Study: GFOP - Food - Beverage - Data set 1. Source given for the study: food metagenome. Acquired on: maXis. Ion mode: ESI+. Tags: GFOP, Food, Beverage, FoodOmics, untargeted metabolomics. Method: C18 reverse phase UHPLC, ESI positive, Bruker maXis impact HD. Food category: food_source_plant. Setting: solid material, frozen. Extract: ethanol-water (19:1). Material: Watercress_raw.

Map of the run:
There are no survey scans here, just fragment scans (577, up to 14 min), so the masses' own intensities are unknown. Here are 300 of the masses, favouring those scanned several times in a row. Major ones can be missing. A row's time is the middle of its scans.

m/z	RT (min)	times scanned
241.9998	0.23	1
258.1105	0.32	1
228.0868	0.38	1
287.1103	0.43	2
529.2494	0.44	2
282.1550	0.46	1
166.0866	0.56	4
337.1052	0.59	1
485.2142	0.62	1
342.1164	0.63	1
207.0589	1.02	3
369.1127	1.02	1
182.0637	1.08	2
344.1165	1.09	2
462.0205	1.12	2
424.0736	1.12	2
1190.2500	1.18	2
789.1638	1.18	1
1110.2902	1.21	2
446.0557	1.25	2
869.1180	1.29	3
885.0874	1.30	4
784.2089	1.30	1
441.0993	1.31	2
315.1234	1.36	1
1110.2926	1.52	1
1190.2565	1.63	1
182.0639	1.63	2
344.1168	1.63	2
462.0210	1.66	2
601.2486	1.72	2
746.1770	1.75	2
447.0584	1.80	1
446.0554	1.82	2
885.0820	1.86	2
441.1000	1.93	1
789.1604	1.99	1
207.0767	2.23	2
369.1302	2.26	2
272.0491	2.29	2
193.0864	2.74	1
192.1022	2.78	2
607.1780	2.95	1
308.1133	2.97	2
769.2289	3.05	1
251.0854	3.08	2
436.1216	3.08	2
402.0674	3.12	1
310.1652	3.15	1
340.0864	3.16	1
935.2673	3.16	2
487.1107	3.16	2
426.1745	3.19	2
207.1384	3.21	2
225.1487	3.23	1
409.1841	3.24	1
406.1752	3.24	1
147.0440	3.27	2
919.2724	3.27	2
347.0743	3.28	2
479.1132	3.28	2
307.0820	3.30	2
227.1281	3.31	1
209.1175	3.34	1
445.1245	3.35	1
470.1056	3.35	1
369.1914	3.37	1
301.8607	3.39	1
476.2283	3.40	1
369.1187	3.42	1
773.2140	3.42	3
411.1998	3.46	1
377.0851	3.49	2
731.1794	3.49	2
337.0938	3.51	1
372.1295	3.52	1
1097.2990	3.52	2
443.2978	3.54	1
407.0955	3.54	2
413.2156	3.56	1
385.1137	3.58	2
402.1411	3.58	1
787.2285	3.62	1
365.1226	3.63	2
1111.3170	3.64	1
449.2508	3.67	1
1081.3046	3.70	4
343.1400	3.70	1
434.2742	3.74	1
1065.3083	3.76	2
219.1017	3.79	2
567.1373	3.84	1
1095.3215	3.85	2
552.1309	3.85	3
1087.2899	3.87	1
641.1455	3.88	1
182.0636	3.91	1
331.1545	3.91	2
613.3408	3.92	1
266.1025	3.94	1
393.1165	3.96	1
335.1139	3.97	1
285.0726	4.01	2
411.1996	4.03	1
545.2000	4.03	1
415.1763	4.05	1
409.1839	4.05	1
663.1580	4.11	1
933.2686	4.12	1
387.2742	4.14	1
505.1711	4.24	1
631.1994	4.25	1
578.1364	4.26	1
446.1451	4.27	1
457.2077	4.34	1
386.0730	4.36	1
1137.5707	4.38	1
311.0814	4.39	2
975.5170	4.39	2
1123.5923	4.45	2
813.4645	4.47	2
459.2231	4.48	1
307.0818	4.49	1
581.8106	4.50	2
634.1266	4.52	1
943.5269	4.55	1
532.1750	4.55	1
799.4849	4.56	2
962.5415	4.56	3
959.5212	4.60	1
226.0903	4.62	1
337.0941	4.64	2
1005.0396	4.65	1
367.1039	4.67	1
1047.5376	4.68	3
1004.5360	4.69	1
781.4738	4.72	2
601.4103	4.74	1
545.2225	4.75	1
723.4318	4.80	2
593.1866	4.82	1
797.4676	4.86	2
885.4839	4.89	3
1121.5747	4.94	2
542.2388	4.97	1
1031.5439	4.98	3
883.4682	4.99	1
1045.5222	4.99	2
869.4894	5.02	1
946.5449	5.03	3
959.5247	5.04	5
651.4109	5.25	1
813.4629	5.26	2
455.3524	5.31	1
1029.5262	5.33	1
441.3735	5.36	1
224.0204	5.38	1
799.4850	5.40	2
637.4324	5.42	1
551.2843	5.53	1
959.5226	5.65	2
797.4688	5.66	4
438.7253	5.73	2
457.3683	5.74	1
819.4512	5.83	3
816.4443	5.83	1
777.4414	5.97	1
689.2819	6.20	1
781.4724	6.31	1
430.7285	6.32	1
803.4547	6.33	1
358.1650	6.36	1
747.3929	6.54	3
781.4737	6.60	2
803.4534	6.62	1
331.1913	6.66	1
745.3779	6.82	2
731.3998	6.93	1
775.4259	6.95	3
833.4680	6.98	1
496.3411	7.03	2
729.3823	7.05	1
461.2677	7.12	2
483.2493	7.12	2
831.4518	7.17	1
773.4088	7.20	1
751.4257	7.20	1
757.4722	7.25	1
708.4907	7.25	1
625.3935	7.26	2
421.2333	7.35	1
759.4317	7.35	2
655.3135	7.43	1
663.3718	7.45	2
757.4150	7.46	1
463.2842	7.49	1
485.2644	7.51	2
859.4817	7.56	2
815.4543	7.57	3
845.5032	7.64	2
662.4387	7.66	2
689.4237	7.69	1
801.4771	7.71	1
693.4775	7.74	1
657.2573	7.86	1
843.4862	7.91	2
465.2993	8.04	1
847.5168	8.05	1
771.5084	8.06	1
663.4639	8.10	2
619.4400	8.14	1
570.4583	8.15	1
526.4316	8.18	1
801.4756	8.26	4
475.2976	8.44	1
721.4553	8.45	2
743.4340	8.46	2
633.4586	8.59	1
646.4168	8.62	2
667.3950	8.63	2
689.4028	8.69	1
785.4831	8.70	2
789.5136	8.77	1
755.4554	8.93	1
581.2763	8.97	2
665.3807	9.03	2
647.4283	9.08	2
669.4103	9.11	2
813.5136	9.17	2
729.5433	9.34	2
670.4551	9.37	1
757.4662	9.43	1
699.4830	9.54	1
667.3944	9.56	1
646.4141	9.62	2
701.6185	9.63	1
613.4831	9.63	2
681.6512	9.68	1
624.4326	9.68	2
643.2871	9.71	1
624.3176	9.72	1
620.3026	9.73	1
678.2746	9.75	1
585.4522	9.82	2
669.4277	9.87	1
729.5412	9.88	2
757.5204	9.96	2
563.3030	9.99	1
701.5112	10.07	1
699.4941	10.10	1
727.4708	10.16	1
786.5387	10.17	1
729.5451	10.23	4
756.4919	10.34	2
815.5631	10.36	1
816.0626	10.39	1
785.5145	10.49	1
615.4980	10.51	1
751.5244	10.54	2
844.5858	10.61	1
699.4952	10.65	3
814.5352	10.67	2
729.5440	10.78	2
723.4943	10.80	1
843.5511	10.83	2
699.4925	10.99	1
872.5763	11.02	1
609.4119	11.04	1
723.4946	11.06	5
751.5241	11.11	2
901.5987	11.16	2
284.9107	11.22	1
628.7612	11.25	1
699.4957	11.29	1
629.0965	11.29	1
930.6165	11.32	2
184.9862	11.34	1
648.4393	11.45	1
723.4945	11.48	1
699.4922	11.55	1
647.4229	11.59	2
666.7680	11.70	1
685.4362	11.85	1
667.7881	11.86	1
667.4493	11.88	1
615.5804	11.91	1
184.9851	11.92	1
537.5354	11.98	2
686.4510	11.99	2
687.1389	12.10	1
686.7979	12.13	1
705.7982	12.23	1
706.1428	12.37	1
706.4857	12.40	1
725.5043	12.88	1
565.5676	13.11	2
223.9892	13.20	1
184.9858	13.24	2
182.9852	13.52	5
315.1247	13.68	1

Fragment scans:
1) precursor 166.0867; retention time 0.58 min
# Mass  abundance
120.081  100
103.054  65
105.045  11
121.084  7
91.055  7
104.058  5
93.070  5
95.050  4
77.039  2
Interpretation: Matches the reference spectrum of Phenylalanine. Formula C9H11NO2, ion [M+H]+, structure NC(Cc1ccccc1)C(=O)O. (Organic acids and derivatives / Carboxylic acids and derivatives).
Peaks: m/z 91.055 C7H7+ benzyl/tropylium | m/z 93.070 C7H9+ (*Cc1ccccc1) | m/z 95.050 C6H7O+ | m/z 103.054 C8H7+ | m/z 120.081 C8H10N+ phenylalanine immonium

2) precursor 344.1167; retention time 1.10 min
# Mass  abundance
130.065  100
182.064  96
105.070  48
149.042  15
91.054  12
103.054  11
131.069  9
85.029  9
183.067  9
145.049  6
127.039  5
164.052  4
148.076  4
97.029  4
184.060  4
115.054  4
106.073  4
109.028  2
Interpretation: Tentatively Desulfogluconasturtiin, OCC1OC(SC(CCc2ccccc2)=NO)C(O)C(O)C1O or a related isomer (C15H21NO6S, [M+H]+). Confidence 0.53. Likely class: Organooxygen compounds.
Peaks: m/z 85.029 C4H5O2+ | m/z 91.054 C7H7+ | m/z 103.054 C8H7+ | m/z 105.070 C8H9+ | m/z 127.039 C6H7O3+ | m/z 130.065 C9H8N+ | m/z 145.049 C6H9O4+ | m/z 148.076 C9H10NO+ | m/z 149.042 C9H9S+ | m/z 164.052 C9H10NS+ | m/z 182.064 C9H12NOS+
Candidates for C15H21NO6S [M+H]+, with the chance of each: Desulfogluconasturtiin, OCC1OC(SC(CCc2ccccc2)=NO)C(O)C(O)C1O 0.43 | not listed 0.57

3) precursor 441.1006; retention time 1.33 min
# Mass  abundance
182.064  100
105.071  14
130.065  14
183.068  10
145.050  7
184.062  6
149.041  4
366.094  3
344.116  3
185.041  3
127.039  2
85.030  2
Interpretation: Putatively Gluconasturtiin (C15H21NO9S2, [M+NH4]+): O=S(=O)(O)ON=C(CCc1ccccc1)SC1OC(CO)C(O)C(O)C1O. Class: Organic oxygen compounds > Organooxygen compounds.
Peaks: m/z 105.071 C8H9+ (*CCc1ccccc1) | m/z 127.039 C6H7O3+ | m/z 130.065 C9H8N+ | m/z 145.050 C6H9O4+ | m/z 182.064 C9H12NOS+ | m/z 344.116 C15H22NO6S+ (*ON=C(CCc1ccccc1)SC1OC(CO)C(O)C(O)C1O)

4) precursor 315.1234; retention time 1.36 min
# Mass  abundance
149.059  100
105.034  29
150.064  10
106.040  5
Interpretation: [M+H]+ of C18H18O5; best candidate, uncertain: Diethylene glycol dibenzoate, O=C(OCCOCCOC(=O)c1ccccc1)c1ccccc1. Confidence 0.69.
Peaks: m/z 105.034 C7H5O+ | m/z 149.059 C9H9O2+
Candidates for C18H18O5 [M+H]+, with the chance of each: Diethylene glycol dibenzoate, O=C(OCCOCCOC(=O)c1ccccc1)c1ccccc1 0.69 | not listed 0.31

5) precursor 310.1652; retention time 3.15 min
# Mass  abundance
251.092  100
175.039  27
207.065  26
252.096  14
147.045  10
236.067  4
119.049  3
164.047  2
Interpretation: [M]+, C16H24NO5, COc1cc(C=CC(=O)OCC[N+](C)(C)C)cc(OC)c1O, Sinapine [level 2]. Compound class: Phenylpropanoids and polyketides / Cinnamic acids and derivatives.
Peaks: m/z 119.049 C8H7O+ | m/z 147.045 C9H7O2+ coumaroyl acylium | m/z 207.065 C11H11O4+ (*C(=O)C=Cc1cc(OC)c(O)c(OC)c1) | m/z 251.092 C13H15O5+ (*CCOC(=O)C=Cc1cc(OC)c(O)c(OC)c1)

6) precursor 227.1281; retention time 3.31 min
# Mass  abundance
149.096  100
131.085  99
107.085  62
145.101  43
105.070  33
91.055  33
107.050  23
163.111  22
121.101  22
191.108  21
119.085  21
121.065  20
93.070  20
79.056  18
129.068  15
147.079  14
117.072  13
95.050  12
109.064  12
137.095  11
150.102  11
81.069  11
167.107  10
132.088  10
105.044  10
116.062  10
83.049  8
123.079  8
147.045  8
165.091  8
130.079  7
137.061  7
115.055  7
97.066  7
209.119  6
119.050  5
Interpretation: Level 2: 12-hydroxyjasmonic acid | C12H18O4 | [M+H]+ | O=C(O)CC1CCC(=O)C1CC=CCCO. Belongs to Lipids and lipid-like molecules / Fatty Acyls.
Peaks: m/z 81.069 C6H9+ | m/z 83.049 C5H7O+ | m/z 91.055 C7H7+ | m/z 93.070 C7H9+ | m/z 95.050 C6H7O+ | m/z 105.070 C8H9+ | m/z 107.050 C7H7O+ | m/z 107.085 C8H11+ | m/z 115.055 C9H7+ | m/z 119.085 C9H11+ | m/z 121.065 C8H9O+ | m/z 121.101 C9H13+ | m/z 131.085 C10H11+ | m/z 145.101 C11H13+ | m/z 149.096 C10H13O+ | m/z 165.091 C10H13O2+ | m/z 167.107 C10H15O2+ (*C1CCC(=O)C1CC=CCCO) | m/z 191.108 C12H15O2+

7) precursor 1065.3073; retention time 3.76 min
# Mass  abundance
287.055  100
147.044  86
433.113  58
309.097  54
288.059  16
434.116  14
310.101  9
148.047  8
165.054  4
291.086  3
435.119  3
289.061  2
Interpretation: Tentatively CC1OC(Oc2cc(O)c3c(=O)c(OC4OC(CO)C(O)C(O)C4OC4OC(COC(=O)C=Cc5ccc(O)cc5)C(O)C(O)C4OC4OC(CO)C(O)C(O)C4O)c(-c4ccc(O)cc4)oc3c2)C(O)C(O)C1O or a related isomer (C48H56O27, [M+H]+). Confidence 0.52. Likely class: Flavonoids.
Peaks: m/z 147.044 C9H7O2+ | m/z 165.054 C9H9O3+ | m/z 287.055 C15H11O6+ | m/z 309.097 C15H17O7+ | m/z 433.113 C21H21O10+

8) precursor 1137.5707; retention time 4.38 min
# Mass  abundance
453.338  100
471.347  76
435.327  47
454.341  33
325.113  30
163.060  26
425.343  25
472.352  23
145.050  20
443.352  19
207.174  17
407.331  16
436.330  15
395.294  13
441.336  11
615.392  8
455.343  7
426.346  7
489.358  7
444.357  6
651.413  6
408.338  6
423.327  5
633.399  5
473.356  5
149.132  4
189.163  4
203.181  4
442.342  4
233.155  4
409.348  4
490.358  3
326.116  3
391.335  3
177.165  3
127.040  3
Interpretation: Tentatively CC1(C)CCC2(C(=O)OC3OC(COC4OC(CO)C(O)C(O)C4O)C(O)C(O)C3OC3OC(CO)C(O)C(O)C3O)CCC3(C)C(=CCC4C5(C)CC(O)C(OC6OC(CO)C(O)C(O)C6O)C(C)(CO)C5CCC43C)C2C1 or a related isomer (C54H88O25, [M+H]+). Confidence 0.51. Likely class: Prenol lipids.
Peaks: m/z 145.050 C6H9O4+ | m/z 149.132 C11H17+ | m/z 163.060 C6H11O5+ | m/z 189.163 C14H21+ | m/z 207.174 C14H23O+ | m/z 325.113 C12H21O10+ | m/z 395.294 C27H39O2+ | m/z 407.331 C29H43O+ | m/z 423.327 C29H43O2+ | m/z 425.343 C29H45O2+ | m/z 435.327 C30H43O2+ | m/z 441.336 C29H45O3+ | m/z 443.352 C29H47O3+ | m/z 453.338 C30H45O3+ | m/z 471.347 C30H47O4+ | m/z 489.358 C30H49O5+ | m/z 633.399 C36H57O9+ | m/z 651.413 C36H59O10+

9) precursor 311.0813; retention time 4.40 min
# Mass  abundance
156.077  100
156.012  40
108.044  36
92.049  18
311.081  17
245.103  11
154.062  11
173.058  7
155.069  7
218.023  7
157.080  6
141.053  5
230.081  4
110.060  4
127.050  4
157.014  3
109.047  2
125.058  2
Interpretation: Likely Sulfadimethoxine, COc1cc(NS(=O)(=O)c2ccc(N)cc2)nc(OC)n1 (C12H14N4O4S, [M+H]+). Confidence 0.79. Likely class: Benzene and substituted derivatives.
Peaks: m/z 92.049 C6H6N+ (*c1ccc(N)cc1) | m/z 108.044 C6H6NO+ | m/z 110.060 C6H8NO+ | m/z 154.062 C6H8N3O2+ (*Nc1cc(OC)nc(OC)n1) | m/z 156.012 C6H6NO2S+ (*S(=O)(=O)c1ccc(N)cc1) | m/z 156.077 C6H10N3O2+ (*Nc1cc(OC)nc(OC)n1) | m/z 218.023 C6H8N3O4S+ (*S(=O)(=O)Nc1cc(OC)nc(OC)n1) | m/z 245.103 C12H13N4O2+ | m/z 311.081 C12H15N4O4S+ precursor
Candidates for C12H14N4O4S [M+H]+, with the chance of each: Sulfadimethoxine, COc1cc(NS(=O)(=O)c2ccc(N)cc2)nc(OC)n1 0.79 | sulphamoprine, COc1cc(OC)nc(NS(=O)(=O)c2ccc(N)cc2)n1 0.09 | Sulfadoxine, COc1ncnc(NS(=O)(=O)c2ccc(N)cc2)c1OC 0.05 | not listed 0.07

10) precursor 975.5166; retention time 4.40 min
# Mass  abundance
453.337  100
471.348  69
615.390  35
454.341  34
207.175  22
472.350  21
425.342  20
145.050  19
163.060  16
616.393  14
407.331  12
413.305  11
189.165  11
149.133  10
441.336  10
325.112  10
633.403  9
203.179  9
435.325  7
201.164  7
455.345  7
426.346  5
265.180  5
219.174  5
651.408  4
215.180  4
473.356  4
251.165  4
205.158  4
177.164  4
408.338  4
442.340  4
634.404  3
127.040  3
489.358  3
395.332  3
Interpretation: Tentatively CC1(C)CCC2(C(=O)OC3OC(CO)C(O)C(O)C3OC3OC(CO)C(O)C(O)C3O)CCC3(C)C(=CCC4C5(C)CC(O)C(OC6OC(CO)C(O)C(O)C6O)C(C)(CO)C5CCC43C)C2C1 or a related isomer (C48H78O20, [M+H]+). Confidence 0.52. Likely class: Prenol lipids.
Peaks: m/z 145.050 C6H9O4+ | m/z 149.133 C11H17+ | m/z 163.060 C6H11O5+ | m/z 189.165 C14H21+ | m/z 201.164 C15H21+ | m/z 203.179 C15H23+ | m/z 205.158 C14H21O+ | m/z 207.175 C14H23O+ | m/z 215.180 C16H23+ | m/z 219.174 C15H23O+ | m/z 251.165 C15H23O3+ | m/z 265.180 C16H25O3+ | m/z 325.112 C12H21O10+ | m/z 407.331 C29H43O+ | m/z 413.305 C27H41O3+ | m/z 425.342 C29H45O2+ | m/z 435.325 C30H43O2+ | m/z 441.336 C29H45O3+ | m/z 453.337 C30H45O3+ | m/z 471.348 C30H47O4+ | m/z 615.390 C36H55O8+ | m/z 633.403 C36H57O9+

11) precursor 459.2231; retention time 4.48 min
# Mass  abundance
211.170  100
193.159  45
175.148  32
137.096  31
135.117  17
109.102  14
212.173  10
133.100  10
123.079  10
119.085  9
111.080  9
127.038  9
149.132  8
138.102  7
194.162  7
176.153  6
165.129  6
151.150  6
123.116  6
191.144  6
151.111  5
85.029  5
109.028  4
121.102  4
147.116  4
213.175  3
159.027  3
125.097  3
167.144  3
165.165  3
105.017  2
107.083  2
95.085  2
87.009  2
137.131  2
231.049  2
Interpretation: Tentatively CC1=CC(=O)CC(C)(C)C1CCC(C)OC1OC(COC(=O)CC(=O)O)C(O)C(O)C1O or a related isomer (C22H34O10, [M+H]+). Confidence 0.67. Likely class: Fatty Acyls.
Peaks: m/z 85.029 C4H5O2+ | m/z 109.028 C6H5O2+ | m/z 109.102 C8H13+ | m/z 111.080 C7H11O+ | m/z 119.085 C9H11+ | m/z 121.102 C9H13+ | m/z 123.116 C9H15+ | m/z 135.117 C10H15+ | m/z 137.096 C9H13O+ | m/z 149.132 C11H17+ | m/z 175.148 C13H19+ | m/z 193.159 C13H21O+ | m/z 211.170 C13H23O2+

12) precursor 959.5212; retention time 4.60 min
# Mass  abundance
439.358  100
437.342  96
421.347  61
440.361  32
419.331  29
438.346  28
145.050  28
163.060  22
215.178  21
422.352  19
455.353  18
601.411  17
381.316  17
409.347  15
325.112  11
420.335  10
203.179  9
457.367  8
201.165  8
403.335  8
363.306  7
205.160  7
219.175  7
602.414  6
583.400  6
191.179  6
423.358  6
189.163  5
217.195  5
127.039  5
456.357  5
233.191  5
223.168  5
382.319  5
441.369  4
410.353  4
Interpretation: Tentatively CC1OC(OC2C(OC3C(OC4CCC5(C)C(CCC6(C)C5CC=C5C7CC(C)(CO)CC(O)C7(C)CCC56C)C4(C)CO)OC(C(=O)O)C(O)C3O)OC(CO)C(O)C2O)C(O)C(O)C1O or a related isomer (C48H78O19, [M+H]+). Confidence 0.52.
Peaks: m/z 127.039 C6H7O3+ | m/z 145.050 C6H9O4+ | m/z 163.060 C6H11O5+ | m/z 189.163 C14H21+ | m/z 191.179 C14H23+ | m/z 201.165 C15H21+ | m/z 203.179 C15H23+ | m/z 205.160 C14H21O+ | m/z 217.195 C16H25+ | m/z 219.175 C15H23O+ | m/z 233.191 C16H25O+ | m/z 325.112 C12H21O10+ | m/z 363.306 C27H39+ | m/z 381.316 C27H41O+ | m/z 403.335 C30H43+ | m/z 409.347 C29H45O+ | m/z 419.331 C30H43O+ | m/z 421.347 C30H45O+ | m/z 437.342 C30H45O2+ | m/z 439.358 C30H47O2+ | m/z 455.353 C30H47O3+ | m/z 457.367 C30H49O3+ | m/z 583.400 C36H55O6+ | m/z 601.411 C36H57O7+
Candidates for C48H78O19 [M+H]+, with the chance of each: CC1OC(OC2C(OC3C(OC4CCC5(C)C(CCC6(C)C5CC=C5C7CC(C)(CO)CC(O)C7(C)CCC56C)C4(C)CO)OC(C(=O)O)C(O)C3O)OC(CO)C(O)C2O)C(O)C(O)C1O 0.14 | soyasaponin A3, CC1OC(OC2C(OC3C(OC4CCC5(C)C(CCC6(C)C5CC=C5C7CC(C)(C)C(O)C(O)C7(C)CCC56C)C4(C)CO)OC(C(=O)O)C(O)C3O)OC(CO)C(O)C2O)C(O)C(O)C1O 0.12 | not listed 0.74

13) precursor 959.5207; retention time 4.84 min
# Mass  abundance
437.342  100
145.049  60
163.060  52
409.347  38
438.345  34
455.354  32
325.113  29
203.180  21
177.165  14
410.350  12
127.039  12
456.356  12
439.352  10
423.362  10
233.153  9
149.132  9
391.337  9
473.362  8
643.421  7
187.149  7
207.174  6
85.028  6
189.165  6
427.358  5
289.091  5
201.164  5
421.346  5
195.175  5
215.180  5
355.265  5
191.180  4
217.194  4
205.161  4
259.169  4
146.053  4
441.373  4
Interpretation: 3-Glu(1-2)Glu-28-Glu Hederagenin (NMR), CC1(C)CCC2(C(=O)OC3OC(CO)C(O)C(O)C3O)CCC3(C)C(=CCC4C5(C)CCC(OC6OC(CO)C(O)C(O)C6OC6OC(CO)C(O)C(O)C6O)C(C)(CO)C5CCC43C)C2C1 or a close isomer (C48H78O19, [M+H]+). Confidence 0.93. Likely class: Prenol lipids.
Peaks: m/z 85.028 C4H5O2+ | m/z 127.039 C6H7O3+ | m/z 145.049 C6H9O4+ | m/z 149.132 C11H17+ | m/z 163.060 C6H11O5+ | m/z 187.149 C14H19+ | m/z 189.165 C14H21+ | m/z 191.180 C14H23+ | m/z 195.175 C13H23O+ | m/z 201.164 C15H21+ | m/z 203.180 C15H23+ | m/z 207.174 C14H23O+ | m/z 215.180 C16H23+ | m/z 233.153 C15H21O2+ | m/z 289.091 C12H17O8+ | m/z 325.113 C12H21O10+ | m/z 391.337 C29H43+ | m/z 409.347 C29H45O+ | m/z 421.346 C30H45O+ | m/z 423.362 C30H47O+ | m/z 427.358 C29H47O2+ | m/z 437.342 C30H45O2+ | m/z 455.354 C30H47O3+ | m/z 473.362 C30H49O4+ | m/z 643.421 C38H59O8+

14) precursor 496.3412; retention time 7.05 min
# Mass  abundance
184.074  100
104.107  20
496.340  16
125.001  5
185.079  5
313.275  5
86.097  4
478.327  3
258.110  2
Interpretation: Level 3: LPC 16:0 | C24H50NO7P | [M+H]+.
Peaks: m/z 104.107 C5H14NO+ | m/z 125.001 C2H6O4P+ | m/z 184.074 C5H15NO4P+ | m/z 313.275 C19H37O3+ | m/z 496.340 C24H51NO7P+ precursor

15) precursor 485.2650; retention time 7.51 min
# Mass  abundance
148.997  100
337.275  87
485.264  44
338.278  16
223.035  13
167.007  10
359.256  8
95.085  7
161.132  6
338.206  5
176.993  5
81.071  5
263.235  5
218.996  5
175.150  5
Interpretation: Tentatively CCCCCC=CCC=CCCCCCCCC(=O)OCC(O)COP(=O)(O)OCC or a related isomer (C23H43O7P, [M+Na]+). Confidence 0.52. Likely class: Glycerophospholipids.
Peaks: m/z 81.071 C6H9+ | m/z 95.085 C7H11+ | m/z 148.997 C2H7NaO4P+ | m/z 161.132 C12H17+ | m/z 176.993 C3H7NaO5P+ | m/z 223.035 C5H13NaO6P+ | m/z 263.235 C16H32NaO+ | m/z 337.275 C21H37O3+ | m/z 359.256 C21H36NaO3+ | m/z 485.264 C23H43NaO7P+ precursor
Candidates for C23H43O7P [M+Na]+, with the chance of each: CCCCCC=CCC=CCCCCCCCC(=O)OCC(O)COP(=O)(O)OCC 0.35 | CCCCCC=CCC=CCCCCCCCC(=O)OCC(O)COP(=O)(OC)OC (in silico) 0.07 | not listed 0.58

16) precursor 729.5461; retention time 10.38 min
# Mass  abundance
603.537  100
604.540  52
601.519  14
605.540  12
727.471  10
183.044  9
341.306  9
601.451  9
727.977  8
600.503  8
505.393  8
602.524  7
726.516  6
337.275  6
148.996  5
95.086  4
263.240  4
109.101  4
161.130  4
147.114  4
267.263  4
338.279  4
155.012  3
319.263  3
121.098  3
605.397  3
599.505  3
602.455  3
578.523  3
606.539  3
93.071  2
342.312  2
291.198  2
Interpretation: Tentatively CCCCCC=CCC=CCCCCCCCC(=O)OC(COC(=O)CCCCCCCCCCCCCCCCC)COP(=O)(O)OCC or a related isomer (C41H77O8P, [M+H]+). Confidence 0.62.
Peaks: m/z 95.086 C7H11+ | m/z 109.101 C8H13+ | m/z 183.044 C12H7O2+ | m/z 341.306 C21H41O3+ | m/z 601.519 C39H69O4+ | m/z 603.537 C39H71O4+

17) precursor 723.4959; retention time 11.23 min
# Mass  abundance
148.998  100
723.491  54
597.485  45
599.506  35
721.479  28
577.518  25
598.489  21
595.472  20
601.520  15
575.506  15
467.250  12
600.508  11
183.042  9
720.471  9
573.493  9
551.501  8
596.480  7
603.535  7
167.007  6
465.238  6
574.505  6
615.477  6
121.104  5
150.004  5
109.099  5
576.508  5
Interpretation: Tentatively 1-palmitoyl-2-linoleoyl-glycero-3-phosphoethanol, CCCCCC=CCC=CCCCCCCCC(=O)OC(COC(=O)CCCCCCCCCCCCCCC)COP(=O)(O)OCC or a related isomer (C39H73O8P, [M+Na]+). A better scan would help confirm this. Confidence 0.68.
Peaks: m/z 148.998 C2H7NaO4P+ | m/z 167.007 C2H9NaO5P+ | m/z 465.238 C23H39NaO6P+ | m/z 551.501 C33H68NaO4+ | m/z 615.477 C35H68O6P+ | m/z 723.491 C39H73NaO8P+ precursor
Candidates for C39H73O8P [M+Na]+, with the chance of each: 1-palmitoyl-2-linoleoyl-glycero-3-phosphoethanol, CCCCCC=CCC=CCCCCCCCC(=O)OC(COC(=O)CCCCCCCCCCCCCCC)COP(=O)(O)OCC 0.09 | CCCCCC=CCC=CCCCCCCCC(=O)OC(COC(=O)C(C)CCCCCCCCCCCCC)COP(=O)(O)OCC 0.05 | CCCCC=CCC=CCCCCCCCC(=O)OC(COC(=O)CCCCCCCCCCCCCCCC)COP(=O)(O)OCC 0.05 | CCCCCC=CCC=CCCCCCCCCCC(=O)OC(COC(=O)CCCCCCCCCCCCC)COP(=O)(O)OCC 0.05 | CCCC=CCC=CCCCCCCCC(=O)OC(COC(=O)CCCCCCCCCCCCCCCCC)COP(=O)(O)OCC 0.03 | not listed 0.73

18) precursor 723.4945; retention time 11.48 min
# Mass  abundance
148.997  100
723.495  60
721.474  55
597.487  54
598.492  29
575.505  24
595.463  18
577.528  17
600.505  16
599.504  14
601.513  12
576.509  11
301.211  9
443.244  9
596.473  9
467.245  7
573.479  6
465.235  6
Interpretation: Tentatively CCCCCC=CCC=CCCCCCCCC(=O)OCC(COP(=O)(O)OCC)OC(=O)CCCCCCCCCCCCCCC or a related isomer (C39H73O8P, [M+Na]+). Confidence 0.52. Likely class: Glycerophospholipids.
Peaks: m/z 148.997 C2H7NaO4P+ | m/z 575.505 C37H67O4+ | m/z 598.492 C37H67NaO4+• | m/z 723.495 C39H73NaO8P+ precursor

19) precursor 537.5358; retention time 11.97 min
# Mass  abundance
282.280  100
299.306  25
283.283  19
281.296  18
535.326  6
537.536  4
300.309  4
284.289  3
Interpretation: Tentatively N-[2-(hexadecanoylamino)ethyl]hexadecanamide, CCCCCCCCCCCCCCCC(=O)NCCNC(=O)CCCCCCCCCCCCCCC or a related isomer (C34H68N2O2, [M+H]+). Confidence 0.68. Likely class: Fatty Acyls.
Peaks: m/z 281.296 C18H37N2+ | m/z 282.280 C18H36NO+ | m/z 299.306 C18H39N2O+ | m/z 537.536 C34H69N2O2+ precursor

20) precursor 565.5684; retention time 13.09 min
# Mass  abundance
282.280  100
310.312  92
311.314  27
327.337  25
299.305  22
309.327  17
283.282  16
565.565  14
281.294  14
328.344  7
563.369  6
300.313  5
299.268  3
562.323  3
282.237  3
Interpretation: Tentatively N-[2-(hexadecanoylamino)ethyl]octadecanamide, CCCCCCCCCCCCCCCCCC(=O)NCCNC(=O)CCCCCCCCCCCCCCC or a related isomer (C36H72N2O2, [M+H]+). Confidence 0.64. Likely class: Fatty Acyls.
Peaks: m/z 282.280 C18H36NO+ | m/z 299.305 C18H39N2O+ | m/z 309.327 C20H41N2+ | m/z 310.312 C20H40NO+ | m/z 327.337 C20H43N2O+ | m/z 565.565 C36H73N2O2+ precursor

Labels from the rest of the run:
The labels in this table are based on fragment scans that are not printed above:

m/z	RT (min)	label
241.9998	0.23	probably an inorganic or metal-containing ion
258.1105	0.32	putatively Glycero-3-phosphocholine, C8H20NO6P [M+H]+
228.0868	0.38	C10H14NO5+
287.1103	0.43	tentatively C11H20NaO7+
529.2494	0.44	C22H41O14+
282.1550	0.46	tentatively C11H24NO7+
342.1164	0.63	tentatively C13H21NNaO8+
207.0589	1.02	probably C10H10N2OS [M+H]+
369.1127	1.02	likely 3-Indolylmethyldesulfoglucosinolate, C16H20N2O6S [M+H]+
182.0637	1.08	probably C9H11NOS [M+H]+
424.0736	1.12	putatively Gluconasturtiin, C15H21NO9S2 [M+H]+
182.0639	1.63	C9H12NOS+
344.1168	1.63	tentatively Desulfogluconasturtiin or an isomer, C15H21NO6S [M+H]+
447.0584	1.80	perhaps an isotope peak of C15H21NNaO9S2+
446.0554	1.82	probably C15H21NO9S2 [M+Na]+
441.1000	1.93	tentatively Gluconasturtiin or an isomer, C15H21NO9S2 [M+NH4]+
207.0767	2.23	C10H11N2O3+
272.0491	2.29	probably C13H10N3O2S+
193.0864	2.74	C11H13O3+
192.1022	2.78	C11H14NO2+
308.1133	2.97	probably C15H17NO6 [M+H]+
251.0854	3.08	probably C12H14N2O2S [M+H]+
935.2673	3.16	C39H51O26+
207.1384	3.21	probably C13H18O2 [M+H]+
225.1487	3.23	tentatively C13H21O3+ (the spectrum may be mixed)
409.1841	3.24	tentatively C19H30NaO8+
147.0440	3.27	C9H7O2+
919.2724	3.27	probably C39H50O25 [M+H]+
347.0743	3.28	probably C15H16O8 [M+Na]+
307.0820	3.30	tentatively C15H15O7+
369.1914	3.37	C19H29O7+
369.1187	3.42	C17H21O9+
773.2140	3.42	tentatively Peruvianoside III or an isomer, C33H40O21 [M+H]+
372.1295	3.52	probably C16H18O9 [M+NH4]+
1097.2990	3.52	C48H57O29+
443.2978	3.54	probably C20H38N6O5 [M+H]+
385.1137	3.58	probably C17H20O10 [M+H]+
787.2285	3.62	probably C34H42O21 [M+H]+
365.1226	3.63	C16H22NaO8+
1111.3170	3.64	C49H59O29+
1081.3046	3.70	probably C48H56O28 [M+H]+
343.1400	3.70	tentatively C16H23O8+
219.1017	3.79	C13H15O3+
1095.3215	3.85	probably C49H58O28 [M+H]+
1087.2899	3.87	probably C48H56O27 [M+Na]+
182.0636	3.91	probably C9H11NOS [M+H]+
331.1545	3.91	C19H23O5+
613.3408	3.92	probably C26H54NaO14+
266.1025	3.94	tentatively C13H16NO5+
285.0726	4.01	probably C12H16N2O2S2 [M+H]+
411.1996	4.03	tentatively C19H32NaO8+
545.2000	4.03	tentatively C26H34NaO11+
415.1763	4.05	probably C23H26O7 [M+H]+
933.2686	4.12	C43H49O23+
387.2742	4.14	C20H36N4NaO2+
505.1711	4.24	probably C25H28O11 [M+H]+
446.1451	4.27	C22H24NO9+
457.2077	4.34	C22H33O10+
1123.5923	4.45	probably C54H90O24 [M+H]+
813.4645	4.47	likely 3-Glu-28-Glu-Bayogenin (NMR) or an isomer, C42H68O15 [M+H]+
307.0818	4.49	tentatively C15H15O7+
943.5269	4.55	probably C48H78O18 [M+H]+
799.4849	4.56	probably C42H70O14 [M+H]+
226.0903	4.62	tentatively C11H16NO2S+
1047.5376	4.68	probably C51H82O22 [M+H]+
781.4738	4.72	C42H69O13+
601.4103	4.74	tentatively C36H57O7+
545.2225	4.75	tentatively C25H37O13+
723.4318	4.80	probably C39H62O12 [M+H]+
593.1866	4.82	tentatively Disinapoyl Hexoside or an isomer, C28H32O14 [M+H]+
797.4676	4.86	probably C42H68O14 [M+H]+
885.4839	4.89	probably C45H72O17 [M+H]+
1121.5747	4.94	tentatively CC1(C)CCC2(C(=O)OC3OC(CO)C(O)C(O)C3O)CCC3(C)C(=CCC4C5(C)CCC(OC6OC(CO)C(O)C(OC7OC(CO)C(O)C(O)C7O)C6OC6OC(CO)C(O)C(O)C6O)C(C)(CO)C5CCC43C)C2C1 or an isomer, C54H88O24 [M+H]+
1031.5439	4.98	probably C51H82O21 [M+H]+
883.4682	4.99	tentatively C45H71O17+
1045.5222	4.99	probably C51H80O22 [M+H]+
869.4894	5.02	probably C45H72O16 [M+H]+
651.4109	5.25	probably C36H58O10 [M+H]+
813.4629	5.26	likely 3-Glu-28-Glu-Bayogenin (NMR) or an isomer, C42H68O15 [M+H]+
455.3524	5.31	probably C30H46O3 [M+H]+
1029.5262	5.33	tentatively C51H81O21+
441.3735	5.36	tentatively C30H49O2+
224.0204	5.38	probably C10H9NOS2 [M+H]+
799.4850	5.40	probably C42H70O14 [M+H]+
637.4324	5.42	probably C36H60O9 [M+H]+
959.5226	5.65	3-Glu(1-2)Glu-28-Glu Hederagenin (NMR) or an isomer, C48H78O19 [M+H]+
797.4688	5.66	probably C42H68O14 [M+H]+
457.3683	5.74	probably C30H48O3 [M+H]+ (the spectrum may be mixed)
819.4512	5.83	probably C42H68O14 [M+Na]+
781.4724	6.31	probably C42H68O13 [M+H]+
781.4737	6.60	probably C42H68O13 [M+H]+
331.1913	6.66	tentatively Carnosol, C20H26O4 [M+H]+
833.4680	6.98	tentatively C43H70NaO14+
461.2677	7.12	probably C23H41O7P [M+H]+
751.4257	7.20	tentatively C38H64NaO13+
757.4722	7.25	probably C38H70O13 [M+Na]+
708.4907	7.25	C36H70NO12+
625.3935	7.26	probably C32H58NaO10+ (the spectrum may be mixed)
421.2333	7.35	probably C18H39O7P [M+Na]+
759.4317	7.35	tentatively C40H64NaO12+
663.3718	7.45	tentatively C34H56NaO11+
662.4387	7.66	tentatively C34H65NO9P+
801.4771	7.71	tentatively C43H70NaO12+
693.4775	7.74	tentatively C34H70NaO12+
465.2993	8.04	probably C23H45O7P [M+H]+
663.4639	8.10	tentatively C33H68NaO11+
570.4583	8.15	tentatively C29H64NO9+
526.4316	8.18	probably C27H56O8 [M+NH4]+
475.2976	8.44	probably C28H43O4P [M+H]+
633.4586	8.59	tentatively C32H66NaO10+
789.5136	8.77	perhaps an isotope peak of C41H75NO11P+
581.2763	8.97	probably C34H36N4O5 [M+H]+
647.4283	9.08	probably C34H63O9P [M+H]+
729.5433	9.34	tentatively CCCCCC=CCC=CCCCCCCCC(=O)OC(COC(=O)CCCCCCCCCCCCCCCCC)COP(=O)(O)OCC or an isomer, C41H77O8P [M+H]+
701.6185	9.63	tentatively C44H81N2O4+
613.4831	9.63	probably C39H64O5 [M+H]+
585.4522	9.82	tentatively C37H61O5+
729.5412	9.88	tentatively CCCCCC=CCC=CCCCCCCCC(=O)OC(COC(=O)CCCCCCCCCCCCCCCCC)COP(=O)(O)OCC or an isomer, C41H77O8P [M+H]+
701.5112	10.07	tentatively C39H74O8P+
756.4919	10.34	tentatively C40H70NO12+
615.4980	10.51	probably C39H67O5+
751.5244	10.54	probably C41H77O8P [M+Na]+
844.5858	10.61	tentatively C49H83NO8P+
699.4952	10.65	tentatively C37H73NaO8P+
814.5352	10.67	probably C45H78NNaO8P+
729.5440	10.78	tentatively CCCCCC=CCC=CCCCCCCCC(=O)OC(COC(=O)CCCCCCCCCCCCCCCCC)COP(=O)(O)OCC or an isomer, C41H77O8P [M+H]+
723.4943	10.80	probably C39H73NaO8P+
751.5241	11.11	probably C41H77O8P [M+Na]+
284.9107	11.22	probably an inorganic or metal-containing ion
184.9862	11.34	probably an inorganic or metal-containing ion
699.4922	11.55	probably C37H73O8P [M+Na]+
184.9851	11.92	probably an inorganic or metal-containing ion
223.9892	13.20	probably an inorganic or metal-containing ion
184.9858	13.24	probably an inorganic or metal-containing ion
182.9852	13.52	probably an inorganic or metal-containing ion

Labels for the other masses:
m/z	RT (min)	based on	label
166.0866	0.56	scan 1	putatively Phenylalanine, C9H11NO2 [M+H]+
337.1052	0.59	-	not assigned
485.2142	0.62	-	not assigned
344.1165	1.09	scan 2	tentatively Desulfogluconasturtiin or an isomer, C15H21NO6S [M+H]+
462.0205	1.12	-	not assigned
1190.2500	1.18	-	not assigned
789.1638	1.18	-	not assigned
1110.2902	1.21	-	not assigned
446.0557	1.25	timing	probably [M+Na]+ of the molecule that gives 441.0993 (putatively Gluconasturtiin)
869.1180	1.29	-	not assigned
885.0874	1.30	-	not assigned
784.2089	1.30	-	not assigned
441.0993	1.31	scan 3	putatively Gluconasturtiin, C15H21NO9S2 [M+NH4]+
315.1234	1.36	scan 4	tentatively Diethylene glycol dibenzoate, C18H18O5 [M+H]+, usually a lab contaminant
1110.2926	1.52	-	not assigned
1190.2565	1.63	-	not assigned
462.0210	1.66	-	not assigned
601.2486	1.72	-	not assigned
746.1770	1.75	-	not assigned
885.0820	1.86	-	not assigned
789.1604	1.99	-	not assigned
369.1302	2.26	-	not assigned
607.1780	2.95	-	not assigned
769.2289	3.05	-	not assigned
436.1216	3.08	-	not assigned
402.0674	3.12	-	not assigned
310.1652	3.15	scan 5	putatively Sinapine, C16H24NO5 [M]+
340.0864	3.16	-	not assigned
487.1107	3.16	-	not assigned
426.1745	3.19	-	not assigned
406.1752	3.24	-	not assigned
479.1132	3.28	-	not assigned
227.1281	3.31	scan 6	putatively 12-hydroxyjasmonic acid, C12H18O4 [M+H]+
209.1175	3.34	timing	probably [M+H-H2O]+ of the molecule that gives 227.1281 (putatively 12-hydroxyjasmonic acid)
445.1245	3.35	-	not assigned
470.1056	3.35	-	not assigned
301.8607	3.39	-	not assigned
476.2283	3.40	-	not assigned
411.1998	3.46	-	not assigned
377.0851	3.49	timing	probably [M+Na]+ of the molecule that gives 372.1295 (C16H18O9)
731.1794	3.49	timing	probably [2M+Na]+ of the molecule that gives 372.1295 (C16H18O9)
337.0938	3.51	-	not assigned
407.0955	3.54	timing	probably [M+Na]+ of the molecule that gives 385.1137 (C17H20O10)
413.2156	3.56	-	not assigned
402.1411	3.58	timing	probably [M+NH4]+ of the molecule that gives 385.1137 (C17H20O10)
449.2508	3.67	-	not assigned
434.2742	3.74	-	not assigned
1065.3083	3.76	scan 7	tentatively CC1OC(Oc2cc(O)c3c(=O)c(OC4OC(CO)C(O)C(O)C4OC4OC(COC(=O)C=Cc5ccc(O)cc5)C(O)C(O)C4OC4OC(CO)C(O)C(O)C4O)c(-c4ccc(O)cc4)oc3c2)C(O)C(O)C1O or an isomer, C48H56O27 [M+H]+
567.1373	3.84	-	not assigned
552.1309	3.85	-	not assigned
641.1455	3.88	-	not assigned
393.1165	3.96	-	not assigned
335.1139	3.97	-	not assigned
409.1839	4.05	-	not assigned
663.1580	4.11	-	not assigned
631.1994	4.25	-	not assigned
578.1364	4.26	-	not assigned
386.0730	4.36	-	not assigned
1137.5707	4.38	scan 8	tentatively CC1(C)CCC2(C(=O)OC3OC(COC4OC(CO)C(O)C(O)C4O)C(O)C(O)C3OC3OC(CO)C(O)C(O)C3O)CCC3(C)C(=CCC4C5(C)CC(O)C(OC6OC(CO)C(O)C(O)C6O)C(C)(CO)C5CCC43C)C2C1 or an isomer, C54H88O25 [M+H]+
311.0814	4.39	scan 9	likely Sulfadimethoxine, C12H14N4O4S [M+H]+, often an added standard
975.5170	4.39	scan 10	tentatively CC1(C)CCC2(C(=O)OC3OC(CO)C(O)C(O)C3OC3OC(CO)C(O)C(O)C3O)CCC3(C)C(=CCC4C5(C)CC(O)C(OC6OC(CO)C(O)C(O)C6O)C(C)(CO)C5CCC43C)C2C1 or an isomer, C48H78O20 [M+H]+
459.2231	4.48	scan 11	tentatively CC1=CC(=O)CC(C)(C)C1CCC(C)OC1OC(COC(=O)CC(=O)O)C(O)C(O)C1O or an isomer, C22H34O10 [M+H]+
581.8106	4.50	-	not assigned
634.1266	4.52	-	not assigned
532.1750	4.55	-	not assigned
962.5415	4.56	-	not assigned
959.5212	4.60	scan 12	tentatively CC1OC(OC2C(OC3C(OC4CCC5(C)C(CCC6(C)C5CC=C5C7CC(C)(CO)CC(O)C7(C)CCC56C)C4(C)CO)OC(C(=O)O)C(O)C3O)OC(CO)C(O)C2O)C(O)C(O)C1O or an isomer, C48H78O19 [M+H]+
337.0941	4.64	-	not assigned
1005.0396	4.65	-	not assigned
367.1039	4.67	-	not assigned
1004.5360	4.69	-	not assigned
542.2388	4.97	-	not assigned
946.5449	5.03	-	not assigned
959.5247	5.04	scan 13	3-Glu(1-2)Glu-28-Glu Hederagenin (NMR) or an isomer, C48H78O19 [M+H]+
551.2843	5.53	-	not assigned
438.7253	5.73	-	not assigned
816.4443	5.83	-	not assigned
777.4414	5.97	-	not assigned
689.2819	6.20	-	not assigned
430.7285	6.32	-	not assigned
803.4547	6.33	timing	probably [M+Na]+ of the molecule that gives 781.4724 (C42H68O13)
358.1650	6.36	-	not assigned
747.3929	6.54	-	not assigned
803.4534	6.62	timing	probably [M+Na]+ of the molecule that gives 781.4737 (C42H68O13)
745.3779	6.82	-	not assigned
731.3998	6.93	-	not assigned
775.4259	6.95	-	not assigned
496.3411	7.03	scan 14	LPC 16:0, C24H50NO7P [M+H]+
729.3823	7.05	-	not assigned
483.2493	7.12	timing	probably [M+Na]+ of the molecule that gives 461.2677 (C23H41O7P)
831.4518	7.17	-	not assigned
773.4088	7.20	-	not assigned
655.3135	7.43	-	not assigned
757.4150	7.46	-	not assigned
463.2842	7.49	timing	probably [M+H]+ of the molecule that gives 485.2644 (tentatively CCCCCC=CCC=CCCCCCCCC(=O)OCC(O)COP(=O)(O)OCC or an isomer)
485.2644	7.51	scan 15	tentatively CCCCCC=CCC=CCCCCCCCC(=O)OCC(O)COP(=O)(O)OCC or an isomer, C23H43O7P [M+Na]+
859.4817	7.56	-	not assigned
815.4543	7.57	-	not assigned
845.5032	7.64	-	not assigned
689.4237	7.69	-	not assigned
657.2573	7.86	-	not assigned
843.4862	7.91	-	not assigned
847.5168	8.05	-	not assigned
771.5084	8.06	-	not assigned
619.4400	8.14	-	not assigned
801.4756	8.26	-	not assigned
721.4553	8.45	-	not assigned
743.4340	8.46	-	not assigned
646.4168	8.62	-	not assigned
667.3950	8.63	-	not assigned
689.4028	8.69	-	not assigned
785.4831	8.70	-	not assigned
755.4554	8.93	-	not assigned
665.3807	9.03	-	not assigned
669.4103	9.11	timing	probably [M+Na]+ of the molecule that gives 647.4283 (C34H63O9P)
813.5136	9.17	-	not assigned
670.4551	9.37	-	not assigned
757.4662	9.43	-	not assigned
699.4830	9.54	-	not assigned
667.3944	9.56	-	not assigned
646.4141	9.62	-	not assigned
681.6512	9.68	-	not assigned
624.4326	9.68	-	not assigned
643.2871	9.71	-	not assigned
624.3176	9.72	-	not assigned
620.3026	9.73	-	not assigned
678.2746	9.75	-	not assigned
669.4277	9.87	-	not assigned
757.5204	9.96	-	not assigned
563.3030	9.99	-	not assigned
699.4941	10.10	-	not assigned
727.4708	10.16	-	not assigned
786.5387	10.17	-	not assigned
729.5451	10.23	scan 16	tentatively CCCCCC=CCC=CCCCCCCCC(=O)OC(COC(=O)CCCCCCCCCCCCCCCCC)COP(=O)(O)OCC or an isomer, C41H77O8P [M+H]+
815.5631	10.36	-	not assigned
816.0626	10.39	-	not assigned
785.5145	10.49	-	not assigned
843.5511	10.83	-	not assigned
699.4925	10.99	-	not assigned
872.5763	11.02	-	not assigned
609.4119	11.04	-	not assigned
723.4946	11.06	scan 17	tentatively 1-palmitoyl-2-linoleoyl-glycero-3-phosphoethanol or an isomer, C39H73O8P [M+Na]+
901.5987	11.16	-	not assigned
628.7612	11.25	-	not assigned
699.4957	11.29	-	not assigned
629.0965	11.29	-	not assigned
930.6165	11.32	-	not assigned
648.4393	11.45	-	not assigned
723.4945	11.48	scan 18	tentatively CCCCCC=CCC=CCCCCCCCC(=O)OCC(COP(=O)(O)OCC)OC(=O)CCCCCCCCCCCCCCC or an isomer, C39H73O8P [M+Na]+
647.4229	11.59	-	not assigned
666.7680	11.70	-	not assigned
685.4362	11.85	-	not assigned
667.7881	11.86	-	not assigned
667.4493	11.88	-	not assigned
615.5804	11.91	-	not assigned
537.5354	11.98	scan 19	tentatively N-[2-(hexadecanoylamino)ethyl]hexadecanamide or an isomer, C34H68N2O2 [M+H]+, usually a lab contaminant
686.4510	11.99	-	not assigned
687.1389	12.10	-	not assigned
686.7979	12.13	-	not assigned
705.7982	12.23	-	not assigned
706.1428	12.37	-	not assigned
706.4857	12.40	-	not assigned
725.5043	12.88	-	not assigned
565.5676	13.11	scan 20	tentatively N-[2-(hexadecanoylamino)ethyl]octadecanamide or an isomer, C36H72N2O2 [M+H]+, usually a lab contaminant
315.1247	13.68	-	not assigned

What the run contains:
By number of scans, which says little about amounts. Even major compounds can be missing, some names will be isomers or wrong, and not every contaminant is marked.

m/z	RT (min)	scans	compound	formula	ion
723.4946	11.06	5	tentatively 1-palmitoyl-2-linoleoyl-glycero-3-phosphoethanol or an isomer	C39H73O8P	[M+Na]+
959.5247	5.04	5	3-Glu(1-2)Glu-28-Glu Hederagenin (NMR) or an isomer	C48H78O19	[M+H]+
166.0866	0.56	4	putatively Phenylalanine	C9H11NO2	[M+H]+
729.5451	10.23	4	tentatively CCCCCC=CCC=CCCCCCCCC(=O)OC(COC(=O)CCCCCCCCCCCCCCCCC)COP(=O)(O)OCC or an isomer	C41H77O8P	[M+H]+
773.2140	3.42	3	tentatively Peruvianoside III or an isomer	C33H40O21	[M+H]+
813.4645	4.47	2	likely 3-Glu-28-Glu-Bayogenin (NMR) or an isomer	C42H68O15	[M+H]+
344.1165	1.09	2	tentatively Desulfogluconasturtiin or an isomer	C15H21NO6S	[M+H]+
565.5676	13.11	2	tentatively N-[2-(hexadecanoylamino)ethyl]octadecanamide or an isomer, usually a lab contaminant	C36H72N2O2	[M+H]+
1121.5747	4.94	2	tentatively CC1(C)CCC2(C(=O)OC3OC(CO)C(O)C(O)C3O)CCC3(C)C(=CCC4C5(C)CCC(OC6OC(CO)C(O)C(OC7OC(CO)C(O)C(O)C7O)C6OC6OC(CO)C(O)C(O)C6O)C(C)(CO)C5CCC43C)C2C1 or an isomer	C54H88O24	[M+H]+
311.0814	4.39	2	likely Sulfadimethoxine, often an added standard	C12H14N4O4S	[M+H]+
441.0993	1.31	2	putatively Gluconasturtiin	C15H21NO9S2	[M+NH4]+
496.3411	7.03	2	LPC 16:0	C24H50NO7P	[M+H]+
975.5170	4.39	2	tentatively CC1(C)CCC2(C(=O)OC3OC(CO)C(O)C(O)C3OC3OC(CO)C(O)C(O)C3O)CCC3(C)C(=CCC4C5(C)CC(O)C(OC6OC(CO)C(O)C(O)C6O)C(C)(CO)C5CCC43C)C2C1 or an isomer	C48H78O20	[M+H]+
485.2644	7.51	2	tentatively CCCCCC=CCC=CCCCCCCCC(=O)OCC(O)COP(=O)(O)OCC or an isomer	C23H43O7P	[M+Na]+
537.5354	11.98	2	tentatively N-[2-(hexadecanoylamino)ethyl]hexadecanamide or an isomer, usually a lab contaminant	C34H68N2O2	[M+H]+
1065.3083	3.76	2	tentatively CC1OC(Oc2cc(O)c3c(=O)c(OC4OC(CO)C(O)C(O)C4OC4OC(COC(=O)C=Cc5ccc(O)cc5)C(O)C(O)C4OC4OC(CO)C(O)C(O)C4O)c(-c4ccc(O)cc4)oc3c2)C(O)C(O)C1O or an isomer	C48H56O27	[M+H]+
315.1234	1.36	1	tentatively Diethylene glycol dibenzoate, usually a lab contaminant	C18H18O5	[M+H]+
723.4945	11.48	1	tentatively CCCCCC=CCC=CCCCCCCCC(=O)OCC(COP(=O)(O)OCC)OC(=O)CCCCCCCCCCCCCCC or an isomer	C39H73O8P	[M+Na]+
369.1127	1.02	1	likely 3-Indolylmethyldesulfoglucosinolate	C16H20N2O6S	[M+H]+
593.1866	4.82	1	tentatively Disinapoyl Hexoside or an isomer	C28H32O14	[M+H]+
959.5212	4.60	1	tentatively CC1OC(OC2C(OC3C(OC4CCC5(C)C(CCC6(C)C5CC=C5C7CC(C)(CO)CC(O)C7(C)CCC56C)C4(C)CO)OC(C(=O)O)C(O)C3O)OC(CO)C(O)C2O)C(O)C(O)C1O or an isomer	C48H78O19	[M+H]+
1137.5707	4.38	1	tentatively CC1(C)CCC2(C(=O)OC3OC(COC4OC(CO)C(O)C(O)C4O)C(O)C(O)C3OC3OC(CO)C(O)C(O)C3O)CCC3(C)C(=CCC4C5(C)CC(O)C(OC6OC(CO)C(O)C(O)C6O)C(C)(CO)C5CCC43C)C2C1 or an isomer	C54H88O25	[M+H]+
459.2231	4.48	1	tentatively CC1=CC(=O)CC(C)(C)C1CCC(C)OC1OC(COC(=O)CC(=O)O)C(O)C(O)C1O or an isomer	C22H34O10	[M+H]+
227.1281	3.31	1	putatively 12-hydroxyjasmonic acid	C12H18O4	[M+H]+
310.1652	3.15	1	putatively Sinapine	C16H24NO5	[M]+
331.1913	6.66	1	tentatively Carnosol	C20H26O4	[M+H]+
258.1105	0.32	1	putatively Glycero-3-phosphocholine	C8H20NO6P	[M+H]+